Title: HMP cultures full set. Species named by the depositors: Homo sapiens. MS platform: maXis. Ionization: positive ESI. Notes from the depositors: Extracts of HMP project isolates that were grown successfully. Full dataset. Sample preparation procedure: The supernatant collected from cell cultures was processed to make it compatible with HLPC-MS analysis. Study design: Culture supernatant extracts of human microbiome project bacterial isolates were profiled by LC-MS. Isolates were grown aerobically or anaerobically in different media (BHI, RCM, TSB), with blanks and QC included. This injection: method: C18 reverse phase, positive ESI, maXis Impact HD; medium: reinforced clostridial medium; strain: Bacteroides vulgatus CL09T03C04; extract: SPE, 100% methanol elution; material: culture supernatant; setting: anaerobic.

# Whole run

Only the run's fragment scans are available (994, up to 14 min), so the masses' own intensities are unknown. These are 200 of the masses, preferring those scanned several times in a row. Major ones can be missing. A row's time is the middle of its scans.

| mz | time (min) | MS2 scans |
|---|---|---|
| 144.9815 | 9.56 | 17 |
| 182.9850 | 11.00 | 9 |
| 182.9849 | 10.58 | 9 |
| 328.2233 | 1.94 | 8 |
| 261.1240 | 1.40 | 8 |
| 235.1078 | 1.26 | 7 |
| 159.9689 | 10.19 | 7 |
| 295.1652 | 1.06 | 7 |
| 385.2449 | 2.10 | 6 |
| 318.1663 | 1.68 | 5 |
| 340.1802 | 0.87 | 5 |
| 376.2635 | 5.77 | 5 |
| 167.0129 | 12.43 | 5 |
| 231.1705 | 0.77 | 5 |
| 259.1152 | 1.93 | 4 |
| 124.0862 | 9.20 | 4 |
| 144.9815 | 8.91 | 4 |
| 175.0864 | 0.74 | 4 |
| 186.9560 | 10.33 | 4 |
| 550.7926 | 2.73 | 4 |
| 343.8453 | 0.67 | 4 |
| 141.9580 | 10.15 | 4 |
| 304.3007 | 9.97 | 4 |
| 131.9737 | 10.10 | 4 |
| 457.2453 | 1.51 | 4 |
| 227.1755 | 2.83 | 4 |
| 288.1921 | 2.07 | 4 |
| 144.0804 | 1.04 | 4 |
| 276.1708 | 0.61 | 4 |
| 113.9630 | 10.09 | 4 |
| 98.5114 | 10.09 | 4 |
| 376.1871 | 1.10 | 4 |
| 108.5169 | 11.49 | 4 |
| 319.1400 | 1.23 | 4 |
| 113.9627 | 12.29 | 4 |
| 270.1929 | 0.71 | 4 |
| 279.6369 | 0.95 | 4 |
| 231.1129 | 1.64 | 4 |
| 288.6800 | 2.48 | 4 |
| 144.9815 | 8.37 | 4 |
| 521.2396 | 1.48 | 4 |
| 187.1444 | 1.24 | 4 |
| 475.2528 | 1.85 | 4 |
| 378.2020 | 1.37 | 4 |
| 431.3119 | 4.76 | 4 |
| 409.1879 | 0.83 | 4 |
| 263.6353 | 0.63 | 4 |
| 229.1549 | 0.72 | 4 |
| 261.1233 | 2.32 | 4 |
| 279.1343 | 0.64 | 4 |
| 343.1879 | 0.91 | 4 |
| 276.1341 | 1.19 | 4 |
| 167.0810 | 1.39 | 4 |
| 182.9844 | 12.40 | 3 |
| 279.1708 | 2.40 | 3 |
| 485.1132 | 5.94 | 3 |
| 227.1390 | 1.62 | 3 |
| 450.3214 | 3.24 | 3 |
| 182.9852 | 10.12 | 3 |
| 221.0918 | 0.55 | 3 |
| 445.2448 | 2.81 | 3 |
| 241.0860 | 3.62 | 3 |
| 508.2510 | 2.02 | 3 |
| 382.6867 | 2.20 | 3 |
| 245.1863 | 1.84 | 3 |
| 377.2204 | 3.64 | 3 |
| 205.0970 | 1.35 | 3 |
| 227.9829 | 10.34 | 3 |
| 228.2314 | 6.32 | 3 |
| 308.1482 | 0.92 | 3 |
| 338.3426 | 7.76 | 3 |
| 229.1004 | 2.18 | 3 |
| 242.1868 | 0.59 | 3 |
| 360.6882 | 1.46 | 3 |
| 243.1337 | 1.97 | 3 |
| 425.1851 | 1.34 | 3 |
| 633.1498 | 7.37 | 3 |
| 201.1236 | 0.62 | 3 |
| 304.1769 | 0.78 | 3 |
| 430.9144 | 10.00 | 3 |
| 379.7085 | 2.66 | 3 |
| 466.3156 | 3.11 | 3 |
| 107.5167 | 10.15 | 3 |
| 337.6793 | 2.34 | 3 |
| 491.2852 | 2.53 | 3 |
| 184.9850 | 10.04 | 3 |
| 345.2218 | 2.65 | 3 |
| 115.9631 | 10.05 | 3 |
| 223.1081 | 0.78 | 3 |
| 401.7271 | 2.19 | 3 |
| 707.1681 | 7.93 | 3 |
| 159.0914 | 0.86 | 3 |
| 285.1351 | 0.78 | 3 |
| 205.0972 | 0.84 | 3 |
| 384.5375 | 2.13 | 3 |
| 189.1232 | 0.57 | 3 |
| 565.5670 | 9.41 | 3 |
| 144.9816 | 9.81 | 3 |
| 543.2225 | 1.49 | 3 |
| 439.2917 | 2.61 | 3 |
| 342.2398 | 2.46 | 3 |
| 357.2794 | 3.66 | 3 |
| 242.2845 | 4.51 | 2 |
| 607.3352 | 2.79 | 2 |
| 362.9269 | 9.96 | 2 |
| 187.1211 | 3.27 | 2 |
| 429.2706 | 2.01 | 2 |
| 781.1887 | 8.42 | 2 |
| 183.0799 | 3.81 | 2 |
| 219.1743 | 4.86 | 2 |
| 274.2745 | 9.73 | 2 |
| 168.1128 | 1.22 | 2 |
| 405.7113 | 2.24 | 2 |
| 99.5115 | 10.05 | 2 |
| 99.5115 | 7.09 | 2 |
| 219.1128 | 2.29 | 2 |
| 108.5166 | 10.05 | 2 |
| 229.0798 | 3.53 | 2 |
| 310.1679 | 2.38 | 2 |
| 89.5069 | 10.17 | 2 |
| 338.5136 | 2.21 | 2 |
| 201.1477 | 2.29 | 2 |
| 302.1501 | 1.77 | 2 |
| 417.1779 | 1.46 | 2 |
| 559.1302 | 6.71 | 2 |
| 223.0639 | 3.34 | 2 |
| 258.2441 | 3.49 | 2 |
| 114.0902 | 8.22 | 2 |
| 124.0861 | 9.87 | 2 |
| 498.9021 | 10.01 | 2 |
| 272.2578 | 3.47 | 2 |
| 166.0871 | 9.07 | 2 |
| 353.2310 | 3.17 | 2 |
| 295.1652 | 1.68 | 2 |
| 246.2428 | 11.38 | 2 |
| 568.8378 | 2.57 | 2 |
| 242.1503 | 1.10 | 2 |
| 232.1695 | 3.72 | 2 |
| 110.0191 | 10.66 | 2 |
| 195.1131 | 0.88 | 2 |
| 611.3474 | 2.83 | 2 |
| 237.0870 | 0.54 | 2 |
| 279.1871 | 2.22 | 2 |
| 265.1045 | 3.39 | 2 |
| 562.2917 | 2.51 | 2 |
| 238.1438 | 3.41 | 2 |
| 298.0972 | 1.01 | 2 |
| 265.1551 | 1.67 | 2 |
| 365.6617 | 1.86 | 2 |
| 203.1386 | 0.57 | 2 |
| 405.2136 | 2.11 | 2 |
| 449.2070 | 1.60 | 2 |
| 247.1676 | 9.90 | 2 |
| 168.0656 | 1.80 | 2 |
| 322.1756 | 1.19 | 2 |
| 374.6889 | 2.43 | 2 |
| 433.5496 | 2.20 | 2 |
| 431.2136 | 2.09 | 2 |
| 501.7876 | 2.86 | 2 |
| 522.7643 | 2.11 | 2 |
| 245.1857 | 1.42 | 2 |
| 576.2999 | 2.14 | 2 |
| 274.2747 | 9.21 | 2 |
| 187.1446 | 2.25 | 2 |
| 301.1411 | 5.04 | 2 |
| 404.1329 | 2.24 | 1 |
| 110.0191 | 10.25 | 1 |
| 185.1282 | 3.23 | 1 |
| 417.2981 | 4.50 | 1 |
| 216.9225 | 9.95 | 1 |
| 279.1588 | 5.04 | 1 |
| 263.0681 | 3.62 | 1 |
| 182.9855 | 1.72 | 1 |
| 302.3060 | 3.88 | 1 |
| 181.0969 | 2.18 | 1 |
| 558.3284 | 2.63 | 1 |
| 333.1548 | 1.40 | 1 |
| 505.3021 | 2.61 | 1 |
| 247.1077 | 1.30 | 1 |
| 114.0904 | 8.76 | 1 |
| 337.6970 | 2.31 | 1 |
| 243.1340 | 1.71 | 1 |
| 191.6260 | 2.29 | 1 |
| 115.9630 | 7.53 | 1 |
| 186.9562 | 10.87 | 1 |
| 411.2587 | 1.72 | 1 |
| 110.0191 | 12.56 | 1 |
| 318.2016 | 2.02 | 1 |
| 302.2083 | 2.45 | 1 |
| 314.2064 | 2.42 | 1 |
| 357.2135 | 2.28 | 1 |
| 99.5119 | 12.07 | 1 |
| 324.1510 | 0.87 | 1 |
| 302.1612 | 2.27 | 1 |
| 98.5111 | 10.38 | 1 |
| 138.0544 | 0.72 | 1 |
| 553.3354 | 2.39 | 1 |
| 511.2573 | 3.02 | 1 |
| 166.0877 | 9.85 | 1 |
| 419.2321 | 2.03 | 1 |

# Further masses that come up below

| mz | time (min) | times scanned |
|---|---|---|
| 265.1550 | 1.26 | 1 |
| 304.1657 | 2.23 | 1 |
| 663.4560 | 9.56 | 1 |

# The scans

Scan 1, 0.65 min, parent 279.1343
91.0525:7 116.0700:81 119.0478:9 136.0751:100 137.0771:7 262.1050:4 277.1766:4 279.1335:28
Level 2: tyrosyl-proline | C14H18N2O4 | [M+H]+ | NC(Cc1ccc(O)cc1)C(=O)N1CCCC1C(=O)O. (Organic acids and derivatives / Carboxylic acids and derivatives).
Peak formulas, by exact mass: m/z 116.0700 C5H10NO2+ | m/z 119.0478 C8H7O+ | m/z 136.0751 C8H10NO+ tyrosine immonium | m/z 262.1050 C14H16NO4+ loss of NH3 | m/z 279.1335 C14H19N2O4+ (precursor)

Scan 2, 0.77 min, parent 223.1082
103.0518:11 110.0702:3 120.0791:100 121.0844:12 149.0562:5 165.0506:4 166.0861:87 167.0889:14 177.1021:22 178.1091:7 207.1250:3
C11H14N2O3, seen as [M+H]+. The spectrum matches Glycyl-L-phenylalanine, NCC(=O)NC(Cc1ccccc1)C(=O)O (MSI level 2). Belongs to Organic acids and derivatives / Carboxylic acids and derivatives.
Peak formulas, by exact mass: m/z 166.0861 C9H12NO2+ loss of C2H3NO | m/z 177.1021 C10H13N2O+ loss of CH2O2

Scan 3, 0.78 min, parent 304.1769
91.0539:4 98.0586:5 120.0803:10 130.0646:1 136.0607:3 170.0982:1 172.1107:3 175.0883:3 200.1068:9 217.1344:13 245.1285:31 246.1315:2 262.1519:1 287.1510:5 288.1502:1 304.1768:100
Likely N=C(N)NCCCC1NC(=O)C(Cc2ccccc2)NC1=O or a close isomer (C15H21N5O2, [M+H]+). Estimated probability 0.73. Class: Carboxylic acids and derivatives.
Peak formulas, by exact mass: m/z 91.0539 C7H7+ | m/z 120.0803 C8H10N+ | m/z 130.0646 C9H8N+ | m/z 136.0607 C5H6N5+ | m/z 172.1107 C12H14N+ | m/z 200.1068 C13H14NO+ | m/z 217.1344 C13H17N2O+ loss of C2H5N3O | m/z 245.1285 C14H17N2O2+ loss of CH5N3 | m/z 287.1510 C15H19N4O2+ loss of NH3 | m/z 304.1768 C15H22N5O2+ (precursor)

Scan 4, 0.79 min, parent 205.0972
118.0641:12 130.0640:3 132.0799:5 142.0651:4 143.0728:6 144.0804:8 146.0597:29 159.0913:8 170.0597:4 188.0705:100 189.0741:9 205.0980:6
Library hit: Tryptophan; C11H12N2O2; [M+H]+; NC(Cc1c[nH]c2ccccc12)C(=O)O. The spectrum does not separate it from O=C(O)CNCc1c[nH]c2ccccc12. Belongs to Organoheterocyclic compounds / Indoles and derivatives.
Peak formulas, by exact mass: m/z 118.0641 C8H8N+ loss of C3H5NO2 | m/z 130.0640 C9H8N+ loss of C2H5NO2 | m/z 132.0799 C9H10N+ loss of C2H3NO2 | m/z 142.0651 C10H8N+ loss of CH5NO2 | m/z 144.0804 C10H10N+ loss of CH3NO2 | m/z 146.0597 C9H8NO+ loss of C2H5NO | m/z 159.0913 C10H11N2+ loss of CH2O2 | m/z 170.0597 C11H8NO+ loss of H2O + NH3 | m/z 188.0705 C11H10NO2+ loss of NH3 | m/z 205.0980 C11H13N2O2+ (precursor)

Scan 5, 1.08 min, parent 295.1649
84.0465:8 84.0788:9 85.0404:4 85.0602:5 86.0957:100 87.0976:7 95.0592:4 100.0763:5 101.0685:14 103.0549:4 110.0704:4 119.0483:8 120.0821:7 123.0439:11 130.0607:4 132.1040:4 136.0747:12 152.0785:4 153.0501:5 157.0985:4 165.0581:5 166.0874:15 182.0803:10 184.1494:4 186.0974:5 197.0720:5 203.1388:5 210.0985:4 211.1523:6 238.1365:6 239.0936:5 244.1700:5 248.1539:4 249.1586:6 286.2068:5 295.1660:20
Likely H-Leu-Tyr-OH, CC(C)CC(N)C(=O)NC(Cc1ccc(O)cc1)C(=O)O or a close isomer (C15H22N2O4, [M+H]+). Estimated probability 0.82. Class: Carboxylic acids and derivatives.
Peak formulas, by exact mass: m/z 85.0404 C3H5N2O+ | m/z 86.0957 C5H12N+ | m/z 95.0592 C5H7N2+ | m/z 100.0763 C5H10NO+ | m/z 119.0483 C8H7O+ | m/z 123.0439 C7H7O2+ | m/z 136.0747 C8H10NO+ | m/z 182.0803 C9H12NO3+ | m/z 203.1388 C9H19N2O3+ loss of C6H4O | m/z 249.1586 C14H21N2O2+ loss of CH2O2 | m/z 295.1660 C15H23N2O4+ (precursor)
Candidates for C15H22N2O4 [M+H]+, with the chance of each: H-Leu-Tyr-OH, CC(C)CC(N)C(=O)NC(Cc1ccc(O)cc1)C(=O)O 0.34 | Ile-Tyr, CCC(C)C(N)C(=O)NC(Cc1ccc(O)cc1)C(=O)O 0.27 | none of these 0.39

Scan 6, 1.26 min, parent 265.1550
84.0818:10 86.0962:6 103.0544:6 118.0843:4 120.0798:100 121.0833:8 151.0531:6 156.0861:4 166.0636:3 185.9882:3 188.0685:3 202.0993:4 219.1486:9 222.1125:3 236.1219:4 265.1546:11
Likely Phenylalanylvaline, CC(C)C(NC(=O)C(N)Cc1ccccc1)C(=O)O or a close isomer (C14H20N2O3, [M+H]+). Estimated probability 0.75. Class: Carboxylic acids and derivatives.
Peak formulas, by exact mass: m/z 86.0962 C5H12N+ | m/z 103.0544 C8H7+ | m/z 120.0798 C8H10N+ | m/z 151.0531 C12H7+ | m/z 219.1486 C13H19N2O+ loss of CH2O2 | m/z 265.1546 C14H21N2O3+ (precursor)

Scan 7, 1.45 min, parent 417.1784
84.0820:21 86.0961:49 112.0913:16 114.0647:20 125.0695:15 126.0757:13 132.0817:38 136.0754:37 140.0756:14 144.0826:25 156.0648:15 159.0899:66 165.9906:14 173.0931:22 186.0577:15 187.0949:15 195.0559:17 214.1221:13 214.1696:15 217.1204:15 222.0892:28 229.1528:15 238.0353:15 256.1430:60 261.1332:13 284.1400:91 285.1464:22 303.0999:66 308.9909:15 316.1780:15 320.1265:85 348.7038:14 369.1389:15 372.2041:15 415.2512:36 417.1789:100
Likely O=C(O)CC(NC(=O)C(Cc1c[nH]c2ccccc12)NC(=O)C1CCCN1)C(=O)O or a close isomer (C20H24N4O6, [M+H]+). This scan alone may not settle the call. Estimated probability 0.71.
Peak formulas, by exact mass: m/z 86.0961 C5H12N+ | m/z 114.0647 C4H8N3O+ | m/z 125.0695 C6H9N2O+ | m/z 136.0754 C8H10NO+ | m/z 156.0648 C7H10NO3+ | m/z 173.0931 C10H11N3+• | m/z 187.0949 C9H15O4+ | m/z 195.0559 C12H7N2O+ | m/z 214.1221 C14H16NO+ | m/z 214.1696 C16H22+• | m/z 238.0353 C10H8NO6+ | m/z 256.1430 C15H18N3O+ | m/z 303.0999 C18H13N3O2+• | m/z 316.1780 C18H24N2O3+• | m/z 417.1789 C20H25N4O6+ (precursor)

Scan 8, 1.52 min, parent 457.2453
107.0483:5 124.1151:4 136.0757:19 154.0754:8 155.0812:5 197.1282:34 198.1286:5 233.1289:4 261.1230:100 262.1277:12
Tentatively Mabetailiamide, CC(C)C1NC(=O)C2CCCN2C(=O)C(Cc2ccc(O)cc2)NC(=O)C2CCCN2C1=O or a related isomer (C24H32N4O5, [M+H]+). Estimated probability 0.59. Class: Carboxylic acids and derivatives.
Peak formulas, by exact mass: m/z 107.0483 C7H7O+ | m/z 136.0757 C8H10NO+ | m/z 155.0812 C7H11N2O2+ | m/z 197.1282 C10H17N2O2+ | m/z 198.1286 C14H16N+ | m/z 261.1230 C14H17N2O3+

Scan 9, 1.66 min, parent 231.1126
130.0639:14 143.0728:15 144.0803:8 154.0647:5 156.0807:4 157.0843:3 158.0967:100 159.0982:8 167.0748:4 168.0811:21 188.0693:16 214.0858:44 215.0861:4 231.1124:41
Tetrahydroharman-3-carboxylic acid, C13H14N2O2, [M+H]+, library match (level 2). SMILES C1(C(=O)O)Cc2c([nH]c3ccccc23)C(C)N1. (Alkaloids and derivatives > Harmala alkaloids).
Peak formulas, by exact mass: m/z 130.0639 C9H8N+ indolylmethyl (quinolinium) | m/z 143.0728 C10H9N+• | m/z 144.0803 C10H10N+ loss of C3H5NO2 | m/z 154.0647 C11H8N+ loss of C2H7NO2 | m/z 156.0807 C11H10N+ loss of C2H5NO2 | m/z 158.0967 C11H12N+ loss of C2H3NO2 | m/z 168.0811 C12H10N+ loss of CH5NO2 | m/z 188.0693 C11H10NO2+ loss of C2H5N | m/z 214.0858 C13H12NO2+ loss of NH3 | m/z 231.1124 C13H15N2O2+ (precursor)

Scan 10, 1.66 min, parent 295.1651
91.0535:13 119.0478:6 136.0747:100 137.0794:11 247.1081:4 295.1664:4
H-Tyr-Leu-OH, CC(C)CC(NC(=O)C(N)Cc1ccc(O)cc1)C(=O)O or a close isomer (C15H22N2O4, [M+H]+). Estimated probability 0.93. Class: Carboxylic acids and derivatives.
Peak formulas, by exact mass: m/z 91.0535 C7H7+ | m/z 119.0478 C8H7O+ | m/z 136.0747 C8H10NO+ | m/z 295.1664 C15H23N2O4+ (precursor)
Candidates for C15H22N2O4 [M+H]+, with the chance of each: H-Tyr-Leu-OH, CC(C)CC(NC(=O)C(N)Cc1ccc(O)cc1)C(=O)O 0.40 | H-Tyr-Ile-OH, CCC(C)C(NC(=O)C(N)Cc1ccc(O)cc1)C(=O)O 0.09 | none of these 0.51

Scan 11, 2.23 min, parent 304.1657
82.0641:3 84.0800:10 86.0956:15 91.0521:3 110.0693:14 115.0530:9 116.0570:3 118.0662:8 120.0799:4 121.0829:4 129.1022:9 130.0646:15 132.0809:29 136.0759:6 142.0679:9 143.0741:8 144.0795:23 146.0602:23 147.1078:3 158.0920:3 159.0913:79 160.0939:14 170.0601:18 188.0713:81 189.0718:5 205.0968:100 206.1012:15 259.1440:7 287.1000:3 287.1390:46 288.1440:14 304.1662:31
Tentatively tryptophylvaline, CC(C)C(NC(=O)C(N)Cc1c[nH]c2ccccc12)C(=O)O or a related isomer (C16H21N3O3, [M+H]+). Estimated probability 0.55. Class: Carboxylic acids and derivatives.
Peak formulas, by exact mass: m/z 84.0800 C5H10N+ | m/z 86.0956 C5H12N+ | m/z 115.0530 C9H7+ | m/z 129.1022 C6H13N2O+ | m/z 130.0646 C9H8N+ | m/z 132.0809 C9H10N+ | m/z 136.0759 C8H10NO+ | m/z 144.0795 C10H10N+ | m/z 146.0602 C9H8NO+ | m/z 159.0913 C10H11N2+ | m/z 170.0601 C11H8NO+ | m/z 188.0713 C11H10NO2+ | m/z 205.0968 C11H13N2O2+ loss of C5H9NO | m/z 259.1440 C15H19N2O2+ loss of CH3NO | m/z 287.1390 C16H19N2O3+ loss of NH3 | m/z 304.1662 C16H22N3O3+ (precursor)

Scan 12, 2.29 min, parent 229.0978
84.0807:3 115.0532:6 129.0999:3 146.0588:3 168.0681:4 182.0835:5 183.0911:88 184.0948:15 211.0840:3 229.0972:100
Likely CC1=NC(C(=O)O)Cc2c1[nH]c1ccccc21 (C13H12N2O2, [M+H]+). Estimated probability 0.70.
Peak formulas, by exact mass: m/z 115.0532 C9H7+ | m/z 183.0911 C12H11N2+ loss of CH2O2 | m/z 229.0972 C13H13N2O2+ (precursor)
Candidates for C13H12N2O2 [M+H]+, with the chance of each: CC1=NC(C(=O)O)Cc2c1[nH]c1ccccc21 0.70 | none of these 0.30

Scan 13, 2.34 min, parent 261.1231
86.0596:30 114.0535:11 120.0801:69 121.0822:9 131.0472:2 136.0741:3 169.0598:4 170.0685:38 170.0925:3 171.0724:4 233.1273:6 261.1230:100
Formula C14H16N2O3, ion [M+H]+. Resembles cyclo(Phe-4-Hyp) (O=C1NC(Cc2ccccc2)C(=O)N2CC(O)CC12) but not peak for peak; possibly an isomer. (Carboxylic acids and derivatives).
Peak formulas, by exact mass: m/z 114.0535 C5H8NO2+ | m/z 120.0801 C8H10N+ | m/z 170.0685 C7H10N2O3+• | m/z 233.1273 C13H17N2O2+ loss of CO | m/z 261.1230 C14H17N2O3+ (precursor)

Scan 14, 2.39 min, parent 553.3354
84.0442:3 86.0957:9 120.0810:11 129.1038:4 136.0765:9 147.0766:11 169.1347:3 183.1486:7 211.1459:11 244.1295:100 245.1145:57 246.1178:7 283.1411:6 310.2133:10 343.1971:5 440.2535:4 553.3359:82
Tentatively CC(C)CC(N)C(=O)N1CCCC1C(=O)NC(C(=O)N1CCCC1C(=O)NC(CCC(N)=O)C(=O)O)C(C)C or a related isomer (C26H44N6O7, [M+H]+). Estimated probability 0.58.
Peak formulas, by exact mass: m/z 86.0957 C5H12N+ | m/z 120.0810 C8H10N+ | m/z 136.0765 C8H10NO+ | m/z 147.0766 C5H11N2O3+ | m/z 183.1486 C10H19N2O+ | m/z 211.1459 C16H19+ | m/z 244.1295 C10H18N3O4+ | m/z 245.1145 C11H13N6O+ | m/z 343.1971 C15H27N4O5+ | m/z 553.3359 C26H45N6O7+ (precursor)

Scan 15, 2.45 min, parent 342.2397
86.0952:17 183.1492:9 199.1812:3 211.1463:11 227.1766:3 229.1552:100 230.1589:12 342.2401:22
Tentative: diprotin A (C17H31N3O4, [M+H]+), C1CCN(C(=O)C(N)C(C)CC)C1C(=O)NC(C(=O)O)C(C)CC, or a close isomer. (Carboxylic acids and derivatives).
Peak formulas, by exact mass: m/z 86.0952 C5H12N+ | m/z 183.1492 C10H19N2O+ | m/z 211.1463 C16H19+ | m/z 229.1552 C11H21N2O3+ | m/z 342.2401 C17H32N3O4+ (precursor)

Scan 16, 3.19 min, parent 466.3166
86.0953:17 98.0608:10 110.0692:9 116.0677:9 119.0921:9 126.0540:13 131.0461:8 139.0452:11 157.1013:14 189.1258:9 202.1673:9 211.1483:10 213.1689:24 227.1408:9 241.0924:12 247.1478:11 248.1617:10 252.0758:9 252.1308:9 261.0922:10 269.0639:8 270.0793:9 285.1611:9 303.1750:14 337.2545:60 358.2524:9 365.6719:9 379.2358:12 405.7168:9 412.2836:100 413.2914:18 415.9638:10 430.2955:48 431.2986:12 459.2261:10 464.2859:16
glycocholic acid, CC(CCC(=O)NCC(=O)O)C1CCC2C3C(O)CC4CC(O)CCC4(C)C3CC(O)C12C or a close isomer (C26H43NO6, [M+H]+). Estimated probability 0.93. Class: Steroids and steroid derivatives.
Peak formulas, by exact mass: m/z 86.0953 C5H12N+ | m/z 98.0608 C5H8NO+ | m/z 126.0540 C6H8NO2+ | m/z 157.1013 C12H13+ | m/z 189.1258 C13H17O+ | m/z 211.1483 C16H19+ | m/z 227.1408 C16H19O+ | m/z 241.0924 C11H15NO5+• | m/z 247.1478 C19H19+ | m/z 379.2358 C21H33NO5+• | m/z 412.2836 C26H38NO3+ loss of 3 H2O | m/z 430.2955 C26H40NO4+ loss of 2 H2O
Candidates for C26H43NO6 [M+H]+, with the chance of each: glycocholic acid, CC(CCC(=O)NCC(=O)O)C1CCC2C3C(O)CC4CC(O)CCC4(C)C3CC(O)C12C 0.27 | glycohyocholic acid, CC(CCC(=O)NCC(=O)O)C1CCC2C3C(O)C(O)C4CC(O)CCC4(C)C3CCC12C 0.10 | CC(CCC(=O)NCC(=O)O)C1CCC2C3(O)CCC4CC(O)CCC4(C)C3CC(O)C12C 0.08 | CC(CCC(=O)O)C1CCC2C3C(O)CC4CC(O)CC(C(=O)CN)C4(C)C3CC(O)C12C 0.05 | CC(CCC(=O)NCC(=O)O)C1CCC2C3CC(O)C4CC(O)CCC4(C)C3CC(O)C12C 0.03 | none of these 0.47

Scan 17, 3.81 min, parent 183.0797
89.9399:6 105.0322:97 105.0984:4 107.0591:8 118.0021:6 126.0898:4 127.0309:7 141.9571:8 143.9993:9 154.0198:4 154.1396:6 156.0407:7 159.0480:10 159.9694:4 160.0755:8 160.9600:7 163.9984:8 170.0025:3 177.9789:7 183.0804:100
Likely Benzophenone, O=C(c1ccccc1)c1ccccc1 (C13H10O, [M+H]+). Estimated probability 0.87. Class: Benzene and substituted derivatives. This scan alone may not settle the call.
Peak formulas, by exact mass: m/z 105.0322 C7H5O+ benzoyl | m/z 183.0804 C13H11O+ (precursor)
Candidates for C13H10O [M+H]+, with the chance of each: Benzophenone, O=C(c1ccccc1)c1ccccc1 0.87 | none of these 0.13

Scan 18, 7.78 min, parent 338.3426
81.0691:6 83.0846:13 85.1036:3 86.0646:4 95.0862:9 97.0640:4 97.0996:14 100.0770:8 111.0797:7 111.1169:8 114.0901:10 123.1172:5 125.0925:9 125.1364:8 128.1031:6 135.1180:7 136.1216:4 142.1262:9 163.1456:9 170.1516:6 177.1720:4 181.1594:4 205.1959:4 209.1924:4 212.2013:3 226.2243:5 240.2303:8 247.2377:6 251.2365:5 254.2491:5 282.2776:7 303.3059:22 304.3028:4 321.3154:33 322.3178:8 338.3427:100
Likely the lipid FA 22:1 amide (C22H43NO, [M+H]+). Estimated probability 0.90.
Peak formulas, by exact mass: m/z 81.0691 C6H9+ | m/z 83.0846 C6H11+ | m/z 95.0862 C7H11+ | m/z 97.0640 C6H9O+ | m/z 111.0797 C7H11O+ | m/z 111.1169 C8H15+ | m/z 114.0901 C6H12NO+ | m/z 123.1172 C9H15+ | m/z 181.1594 C12H21O+ | m/z 212.2013 C13H26NO+ | m/z 240.2303 C15H30NO+ loss of C7H14 | m/z 251.2365 C17H31O+ loss of C5H13N | m/z 282.2776 C18H36NO+ loss of C4H8 | m/z 303.3059 C22H39+ loss of H2O + NH3 | m/z 321.3154 C22H41O+ loss of NH3 | m/z 338.3427 C22H44NO+ (precursor)

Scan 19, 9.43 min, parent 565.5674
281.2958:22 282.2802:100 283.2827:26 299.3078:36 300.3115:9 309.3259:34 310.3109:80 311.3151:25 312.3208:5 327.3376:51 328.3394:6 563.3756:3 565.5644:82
Likely N-[2-(hexadecanoylamino)ethyl]octadecanamide, CCCCCCCCCCCCCCCCCC(=O)NCCNC(=O)CCCCCCCCCCCCCCC or a close isomer (C36H72N2O2, [M+H]+). Estimated probability 0.72.
Peak formulas, by exact mass: m/z 281.2958 C18H37N2+ | m/z 282.2802 C18H36NO+ | m/z 309.3259 C20H41N2+ | m/z 310.3109 C20H40NO+ | m/z 327.3376 C20H43N2O+ | m/z 565.5644 C36H73N2O2+ (precursor)

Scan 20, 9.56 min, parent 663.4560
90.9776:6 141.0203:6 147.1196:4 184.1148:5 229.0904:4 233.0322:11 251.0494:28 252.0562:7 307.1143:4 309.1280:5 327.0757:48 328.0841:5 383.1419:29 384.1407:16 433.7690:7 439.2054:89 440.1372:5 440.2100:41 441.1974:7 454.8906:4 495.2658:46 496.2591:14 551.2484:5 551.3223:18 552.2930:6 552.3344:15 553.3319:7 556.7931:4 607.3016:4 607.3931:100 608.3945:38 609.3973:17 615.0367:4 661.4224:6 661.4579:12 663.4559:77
Level 3: C42H63O4P | [M+H]+ | Tris(2,4-di-tert-butylphenyl)phosphate or isomer | CC(C)(C)c1ccc(OP(=O)(Oc2ccc(C(C)(C)C)cc2C(C)(C)C)Oc2ccc(C(C)(C)C)cc2C(C)(C)C)c(C(C)(C)C)c1. Compound class: Organic acids and derivatives / Organic phosphoric acids and derivatives.
Peak formulas, by exact mass: m/z 327.0757 C18H16O4P+ | m/z 383.1419 C22H24O4P+ | m/z 439.2054 C26H32O4P+ | m/z 495.2658 C30H40O4P+ | m/z 552.3344 C34H49O4P+• | m/z 607.3931 C38H56O4P+ loss of C4H8 | m/z 663.4559 C42H64O4P+ (precursor)

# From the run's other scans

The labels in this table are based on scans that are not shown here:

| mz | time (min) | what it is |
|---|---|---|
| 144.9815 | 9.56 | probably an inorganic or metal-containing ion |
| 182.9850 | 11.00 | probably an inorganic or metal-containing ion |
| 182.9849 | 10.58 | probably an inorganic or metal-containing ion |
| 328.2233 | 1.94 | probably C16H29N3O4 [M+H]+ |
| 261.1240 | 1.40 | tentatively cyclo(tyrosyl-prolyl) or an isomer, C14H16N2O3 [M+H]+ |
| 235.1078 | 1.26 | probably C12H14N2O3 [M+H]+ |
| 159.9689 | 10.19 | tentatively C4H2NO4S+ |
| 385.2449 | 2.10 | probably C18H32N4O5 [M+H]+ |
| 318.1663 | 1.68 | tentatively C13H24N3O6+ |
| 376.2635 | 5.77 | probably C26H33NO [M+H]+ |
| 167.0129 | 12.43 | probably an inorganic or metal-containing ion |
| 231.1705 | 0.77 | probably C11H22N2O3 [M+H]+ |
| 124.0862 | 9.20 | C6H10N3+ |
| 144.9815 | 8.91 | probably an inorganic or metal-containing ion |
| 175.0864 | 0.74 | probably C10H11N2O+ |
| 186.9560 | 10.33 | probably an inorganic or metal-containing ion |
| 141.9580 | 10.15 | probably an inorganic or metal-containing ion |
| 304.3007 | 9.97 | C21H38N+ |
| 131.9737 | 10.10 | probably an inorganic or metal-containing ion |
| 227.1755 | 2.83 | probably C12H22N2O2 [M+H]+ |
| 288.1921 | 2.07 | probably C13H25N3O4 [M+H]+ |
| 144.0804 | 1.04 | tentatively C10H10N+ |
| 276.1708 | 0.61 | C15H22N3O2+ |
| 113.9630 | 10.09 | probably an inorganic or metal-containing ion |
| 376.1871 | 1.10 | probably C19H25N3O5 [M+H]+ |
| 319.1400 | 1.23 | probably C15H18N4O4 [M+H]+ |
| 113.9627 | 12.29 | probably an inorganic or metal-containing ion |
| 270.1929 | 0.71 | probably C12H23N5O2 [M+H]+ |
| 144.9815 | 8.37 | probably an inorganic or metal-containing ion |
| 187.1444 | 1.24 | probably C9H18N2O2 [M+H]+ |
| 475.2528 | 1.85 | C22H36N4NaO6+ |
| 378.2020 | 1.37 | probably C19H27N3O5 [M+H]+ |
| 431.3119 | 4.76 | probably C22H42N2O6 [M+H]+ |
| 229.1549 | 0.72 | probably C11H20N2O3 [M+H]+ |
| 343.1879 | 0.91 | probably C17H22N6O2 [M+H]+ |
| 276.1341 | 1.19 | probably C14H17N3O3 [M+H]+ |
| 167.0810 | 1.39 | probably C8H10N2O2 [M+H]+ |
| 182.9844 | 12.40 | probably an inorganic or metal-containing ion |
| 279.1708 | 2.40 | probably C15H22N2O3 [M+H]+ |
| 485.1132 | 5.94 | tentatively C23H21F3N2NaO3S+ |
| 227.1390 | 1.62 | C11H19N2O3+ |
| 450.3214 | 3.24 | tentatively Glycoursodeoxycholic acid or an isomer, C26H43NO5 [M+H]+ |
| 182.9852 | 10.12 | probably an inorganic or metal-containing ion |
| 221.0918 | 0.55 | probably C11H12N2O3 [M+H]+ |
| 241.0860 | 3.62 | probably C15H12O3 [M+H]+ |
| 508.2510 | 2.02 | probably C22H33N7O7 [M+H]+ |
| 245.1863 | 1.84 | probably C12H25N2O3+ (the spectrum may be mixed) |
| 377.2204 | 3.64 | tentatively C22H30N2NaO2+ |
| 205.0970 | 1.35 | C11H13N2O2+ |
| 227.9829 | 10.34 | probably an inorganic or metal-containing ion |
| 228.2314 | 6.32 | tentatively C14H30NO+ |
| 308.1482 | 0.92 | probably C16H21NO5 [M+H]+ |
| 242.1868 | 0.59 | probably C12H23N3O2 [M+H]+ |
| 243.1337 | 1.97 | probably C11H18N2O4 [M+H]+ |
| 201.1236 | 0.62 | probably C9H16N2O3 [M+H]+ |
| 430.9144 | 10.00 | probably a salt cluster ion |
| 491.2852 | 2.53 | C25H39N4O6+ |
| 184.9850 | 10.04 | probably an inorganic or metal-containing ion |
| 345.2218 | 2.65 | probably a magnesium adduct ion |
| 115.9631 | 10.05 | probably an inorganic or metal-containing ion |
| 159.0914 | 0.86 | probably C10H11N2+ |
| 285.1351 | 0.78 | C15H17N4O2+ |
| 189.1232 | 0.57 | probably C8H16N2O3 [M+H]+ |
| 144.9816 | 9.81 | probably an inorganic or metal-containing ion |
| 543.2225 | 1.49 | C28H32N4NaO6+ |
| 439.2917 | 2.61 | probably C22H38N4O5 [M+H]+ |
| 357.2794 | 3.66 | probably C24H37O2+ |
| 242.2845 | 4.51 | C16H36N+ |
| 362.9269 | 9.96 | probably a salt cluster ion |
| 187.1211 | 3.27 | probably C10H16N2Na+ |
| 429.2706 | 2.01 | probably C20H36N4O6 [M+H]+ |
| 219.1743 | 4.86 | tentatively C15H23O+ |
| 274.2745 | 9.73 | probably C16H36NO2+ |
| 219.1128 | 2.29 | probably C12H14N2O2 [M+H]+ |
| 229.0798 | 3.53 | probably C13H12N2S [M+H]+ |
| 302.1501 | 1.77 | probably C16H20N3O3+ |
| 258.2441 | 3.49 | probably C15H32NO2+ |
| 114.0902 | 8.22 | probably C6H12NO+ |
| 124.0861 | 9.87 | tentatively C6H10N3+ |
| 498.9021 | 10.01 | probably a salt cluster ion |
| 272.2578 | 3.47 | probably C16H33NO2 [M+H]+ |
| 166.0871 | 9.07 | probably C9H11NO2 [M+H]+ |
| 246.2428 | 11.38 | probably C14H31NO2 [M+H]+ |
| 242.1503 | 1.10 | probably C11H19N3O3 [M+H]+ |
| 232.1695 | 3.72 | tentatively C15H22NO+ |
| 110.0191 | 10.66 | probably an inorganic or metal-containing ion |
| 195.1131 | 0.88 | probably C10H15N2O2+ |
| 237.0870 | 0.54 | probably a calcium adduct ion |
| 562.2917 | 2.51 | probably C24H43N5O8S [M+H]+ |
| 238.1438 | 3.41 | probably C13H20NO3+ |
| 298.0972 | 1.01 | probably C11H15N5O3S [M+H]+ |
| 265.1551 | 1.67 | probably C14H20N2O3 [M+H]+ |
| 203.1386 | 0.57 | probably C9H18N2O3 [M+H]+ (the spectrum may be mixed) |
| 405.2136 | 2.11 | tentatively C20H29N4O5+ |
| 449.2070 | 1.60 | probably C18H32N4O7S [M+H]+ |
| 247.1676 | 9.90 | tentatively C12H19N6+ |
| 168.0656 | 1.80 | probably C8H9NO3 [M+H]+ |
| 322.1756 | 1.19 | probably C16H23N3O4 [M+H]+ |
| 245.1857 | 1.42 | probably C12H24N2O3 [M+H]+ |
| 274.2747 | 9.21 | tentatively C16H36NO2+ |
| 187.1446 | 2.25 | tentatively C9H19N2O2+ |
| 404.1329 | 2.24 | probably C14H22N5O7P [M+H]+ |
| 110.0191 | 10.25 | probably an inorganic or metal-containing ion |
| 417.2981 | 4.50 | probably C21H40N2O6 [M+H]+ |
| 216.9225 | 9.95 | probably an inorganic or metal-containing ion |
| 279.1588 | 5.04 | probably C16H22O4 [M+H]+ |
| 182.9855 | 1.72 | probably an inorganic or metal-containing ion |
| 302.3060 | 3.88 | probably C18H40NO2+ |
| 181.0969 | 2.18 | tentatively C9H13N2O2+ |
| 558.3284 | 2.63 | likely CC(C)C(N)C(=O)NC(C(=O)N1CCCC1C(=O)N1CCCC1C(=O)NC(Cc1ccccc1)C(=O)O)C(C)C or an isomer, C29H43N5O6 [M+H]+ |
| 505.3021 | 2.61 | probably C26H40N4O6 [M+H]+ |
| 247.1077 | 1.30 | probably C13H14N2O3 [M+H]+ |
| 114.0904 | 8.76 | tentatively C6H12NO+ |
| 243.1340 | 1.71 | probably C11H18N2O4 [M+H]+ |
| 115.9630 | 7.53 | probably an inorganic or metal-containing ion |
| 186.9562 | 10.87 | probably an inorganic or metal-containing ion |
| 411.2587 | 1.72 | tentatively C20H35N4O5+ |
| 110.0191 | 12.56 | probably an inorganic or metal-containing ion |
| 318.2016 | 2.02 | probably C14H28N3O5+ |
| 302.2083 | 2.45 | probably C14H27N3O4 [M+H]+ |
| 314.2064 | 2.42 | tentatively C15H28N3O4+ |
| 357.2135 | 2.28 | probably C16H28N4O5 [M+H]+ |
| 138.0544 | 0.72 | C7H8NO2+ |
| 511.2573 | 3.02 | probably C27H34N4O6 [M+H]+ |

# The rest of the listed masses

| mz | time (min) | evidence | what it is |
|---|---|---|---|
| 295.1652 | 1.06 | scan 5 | likely H-Leu-Tyr-OH or an isomer, C15H22N2O4 [M+H]+ |
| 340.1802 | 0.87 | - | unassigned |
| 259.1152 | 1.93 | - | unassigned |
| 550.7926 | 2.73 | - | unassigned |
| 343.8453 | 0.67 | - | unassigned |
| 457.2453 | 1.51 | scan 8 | tentatively Mabetailiamide or an isomer, C24H32N4O5 [M+H]+ |
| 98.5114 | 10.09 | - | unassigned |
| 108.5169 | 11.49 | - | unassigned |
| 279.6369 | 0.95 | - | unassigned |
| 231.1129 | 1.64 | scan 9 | putatively Tetrahydroharman-3-carboxylic acid, C13H14N2O2 [M+H]+ |
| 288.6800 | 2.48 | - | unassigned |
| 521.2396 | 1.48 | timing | probably [2M+H]+ of the molecule that gives 261.1240 (tentatively cyclo(tyrosyl-prolyl) or an isomer) |
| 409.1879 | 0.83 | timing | probably [2M+H]+ of the molecule that gives 205.0972 (putatively Tryptophan or an isomer) |
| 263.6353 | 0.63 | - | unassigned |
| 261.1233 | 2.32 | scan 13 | tentatively cyclo(Phe-4-Hyp) or an isomer, C14H16N2O3 [M+H]+ |
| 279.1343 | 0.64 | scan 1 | putatively tyrosyl-proline, C14H18N2O4 [M+H]+ |
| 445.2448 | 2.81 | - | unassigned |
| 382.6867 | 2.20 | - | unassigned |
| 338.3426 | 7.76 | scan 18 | likely FA 22:1 amide, C22H43NO [M+H]+, usually a lab contaminant |
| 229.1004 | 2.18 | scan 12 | likely CC1=NC(C(=O)O)Cc2c1[nH]c1ccccc21, C13H12N2O2 [M+H]+ |
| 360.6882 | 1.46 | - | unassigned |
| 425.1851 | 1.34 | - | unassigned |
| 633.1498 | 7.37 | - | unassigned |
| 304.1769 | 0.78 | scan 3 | likely N=C(N)NCCCC1NC(=O)C(Cc2ccccc2)NC1=O or an isomer, C15H21N5O2 [M+H]+ |
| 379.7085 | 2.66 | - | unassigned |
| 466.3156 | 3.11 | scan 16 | glycocholic acid or an isomer, C26H43NO6 [M+H]+ |
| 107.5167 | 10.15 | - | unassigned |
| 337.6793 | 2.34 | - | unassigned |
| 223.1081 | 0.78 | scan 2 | putatively Glycyl-L-phenylalanine, C11H14N2O3 [M+H]+ |
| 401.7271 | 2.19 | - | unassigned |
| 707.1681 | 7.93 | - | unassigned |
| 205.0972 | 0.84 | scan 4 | putatively Tryptophan or an isomer, C11H12N2O2 [M+H]+ |
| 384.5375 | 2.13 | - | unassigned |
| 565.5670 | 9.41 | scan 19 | likely N-[2-(hexadecanoylamino)ethyl]octadecanamide or an isomer, C36H72N2O2 [M+H]+, usually a lab contaminant |
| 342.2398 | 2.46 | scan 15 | tentatively diprotin A or an isomer, C17H31N3O4 [M+H]+ |
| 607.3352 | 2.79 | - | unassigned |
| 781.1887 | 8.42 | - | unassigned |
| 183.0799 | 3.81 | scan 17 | likely Benzophenone, C13H10O [M+H]+, usually a lab contaminant |
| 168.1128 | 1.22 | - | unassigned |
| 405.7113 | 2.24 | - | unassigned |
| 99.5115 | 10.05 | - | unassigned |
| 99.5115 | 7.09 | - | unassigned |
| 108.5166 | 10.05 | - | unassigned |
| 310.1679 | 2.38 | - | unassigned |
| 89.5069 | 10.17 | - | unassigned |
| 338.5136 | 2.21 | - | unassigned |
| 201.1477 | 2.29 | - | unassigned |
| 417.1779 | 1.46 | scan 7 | likely O=C(O)CC(NC(=O)C(Cc1c[nH]c2ccccc12)NC(=O)C1CCCN1)C(=O)O or an isomer, C20H24N4O6 [M+H]+ |
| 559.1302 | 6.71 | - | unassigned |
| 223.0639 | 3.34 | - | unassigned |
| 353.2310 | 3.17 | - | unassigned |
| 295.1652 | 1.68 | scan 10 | H-Tyr-Leu-OH or an isomer, C15H22N2O4 [M+H]+ |
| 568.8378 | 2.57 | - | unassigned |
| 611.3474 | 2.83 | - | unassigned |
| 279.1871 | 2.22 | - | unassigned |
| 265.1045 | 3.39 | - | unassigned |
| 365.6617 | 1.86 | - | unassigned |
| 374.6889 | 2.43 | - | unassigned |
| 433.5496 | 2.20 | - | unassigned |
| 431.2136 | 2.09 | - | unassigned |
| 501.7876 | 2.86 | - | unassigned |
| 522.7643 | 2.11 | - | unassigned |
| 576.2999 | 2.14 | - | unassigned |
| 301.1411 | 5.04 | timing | probably [M+Na]+ of the molecule that gives 279.1588 (C16H22O4) |
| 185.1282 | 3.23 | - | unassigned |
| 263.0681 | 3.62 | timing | probably [M+Na]+ of the molecule that gives 241.0860 (C15H12O3) |
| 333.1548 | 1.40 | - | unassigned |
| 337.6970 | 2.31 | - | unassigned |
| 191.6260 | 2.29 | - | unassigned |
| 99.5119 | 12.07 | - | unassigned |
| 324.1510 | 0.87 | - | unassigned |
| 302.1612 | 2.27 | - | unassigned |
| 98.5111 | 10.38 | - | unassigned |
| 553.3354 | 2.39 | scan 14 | tentatively CC(C)CC(N)C(=O)N1CCCC1C(=O)NC(C(=O)N1CCCC1C(=O)NC(CCC(N)=O)C(=O)O)C(C)C or an isomer, C26H44N6O7 [M+H]+ |
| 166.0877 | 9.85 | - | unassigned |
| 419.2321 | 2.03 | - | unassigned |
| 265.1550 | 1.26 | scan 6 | likely Phenylalanylvaline or an isomer, C14H20N2O3 [M+H]+ |
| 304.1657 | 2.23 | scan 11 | tentatively tryptophylvaline or an isomer, C16H21N3O3 [M+H]+ |
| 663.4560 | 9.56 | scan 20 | tentatively Tris(2,4-di-tert-butylphenyl)phosphate or an isomer, C42H63O4P [M+H]+, usually a lab contaminant |

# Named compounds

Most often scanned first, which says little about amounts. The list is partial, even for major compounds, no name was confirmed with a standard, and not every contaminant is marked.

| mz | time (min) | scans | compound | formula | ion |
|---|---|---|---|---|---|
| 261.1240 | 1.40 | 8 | tentatively cyclo(tyrosyl-prolyl) or an isomer | C14H16N2O3 | [M+H]+ |
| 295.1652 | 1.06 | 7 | likely H-Leu-Tyr-OH or an isomer | C15H22N2O4 | [M+H]+ |
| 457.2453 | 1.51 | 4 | tentatively Mabetailiamide or an isomer | C24H32N4O5 | [M+H]+ |
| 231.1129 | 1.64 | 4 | putatively Tetrahydroharman-3-carboxylic acid | C13H14N2O2 | [M+H]+ |
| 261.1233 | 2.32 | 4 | tentatively cyclo(Phe-4-Hyp) or an isomer | C14H16N2O3 | [M+H]+ |
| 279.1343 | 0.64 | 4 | putatively tyrosyl-proline | C14H18N2O4 | [M+H]+ |
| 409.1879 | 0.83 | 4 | putatively Tryptophan or an isomer | C11H12N2O2 | probably [2M+H]+ |
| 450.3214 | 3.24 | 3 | tentatively Glycoursodeoxycholic acid or an isomer | C26H43NO5 | [M+H]+ |
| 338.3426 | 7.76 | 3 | likely FA 22:1 amide, usually a lab contaminant | C22H43NO | [M+H]+ |
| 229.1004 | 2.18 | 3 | likely CC1=NC(C(=O)O)Cc2c1[nH]c1ccccc21 | C13H12N2O2 | [M+H]+ |
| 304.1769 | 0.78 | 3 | likely N=C(N)NCCCC1NC(=O)C(Cc2ccccc2)NC1=O or an isomer | C15H21N5O2 | [M+H]+ |
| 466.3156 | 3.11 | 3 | glycocholic acid or an isomer | C26H43NO6 | [M+H]+ |
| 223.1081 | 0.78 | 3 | putatively Glycyl-L-phenylalanine | C11H14N2O3 | [M+H]+ |
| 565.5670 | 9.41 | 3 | likely N-[2-(hexadecanoylamino)ethyl]octadecanamide or an isomer, usually a lab contaminant | C36H72N2O2 | [M+H]+ |
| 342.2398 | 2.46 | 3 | tentatively diprotin A or an isomer | C17H31N3O4 | [M+H]+ |
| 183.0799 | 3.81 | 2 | likely Benzophenone, usually a lab contaminant | C13H10O | [M+H]+ |
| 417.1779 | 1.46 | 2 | likely O=C(O)CC(NC(=O)C(Cc1c[nH]c2ccccc12)NC(=O)C1CCCN1)C(=O)O or an isomer | C20H24N4O6 | [M+H]+ |
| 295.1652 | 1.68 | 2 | H-Tyr-Leu-OH or an isomer | C15H22N2O4 | [M+H]+ |
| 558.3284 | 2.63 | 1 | likely CC(C)C(N)C(=O)NC(C(=O)N1CCCC1C(=O)N1CCCC1C(=O)NC(Cc1ccccc1)C(=O)O)C(C)C or an isomer | C29H43N5O6 | [M+H]+ |
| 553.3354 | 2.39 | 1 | tentatively CC(C)CC(N)C(=O)N1CCCC1C(=O)NC(C(=O)N1CCCC1C(=O)NC(CCC(N)=O)C(=O)O)C(C)C or an isomer | C26H44N6O7 | [M+H]+ |
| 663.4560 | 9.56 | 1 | tentatively Tris(2,4-di-tert-butylphenyl)phosphate or an isomer, usually a lab contaminant | C42H63O4P | [M+H]+ |
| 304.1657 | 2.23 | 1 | tentatively tryptophylvaline or an isomer | C16H21N3O3 | [M+H]+ |
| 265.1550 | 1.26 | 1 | likely Phenylalanylvaline or an isomer | C14H20N2O3 | [M+H]+ |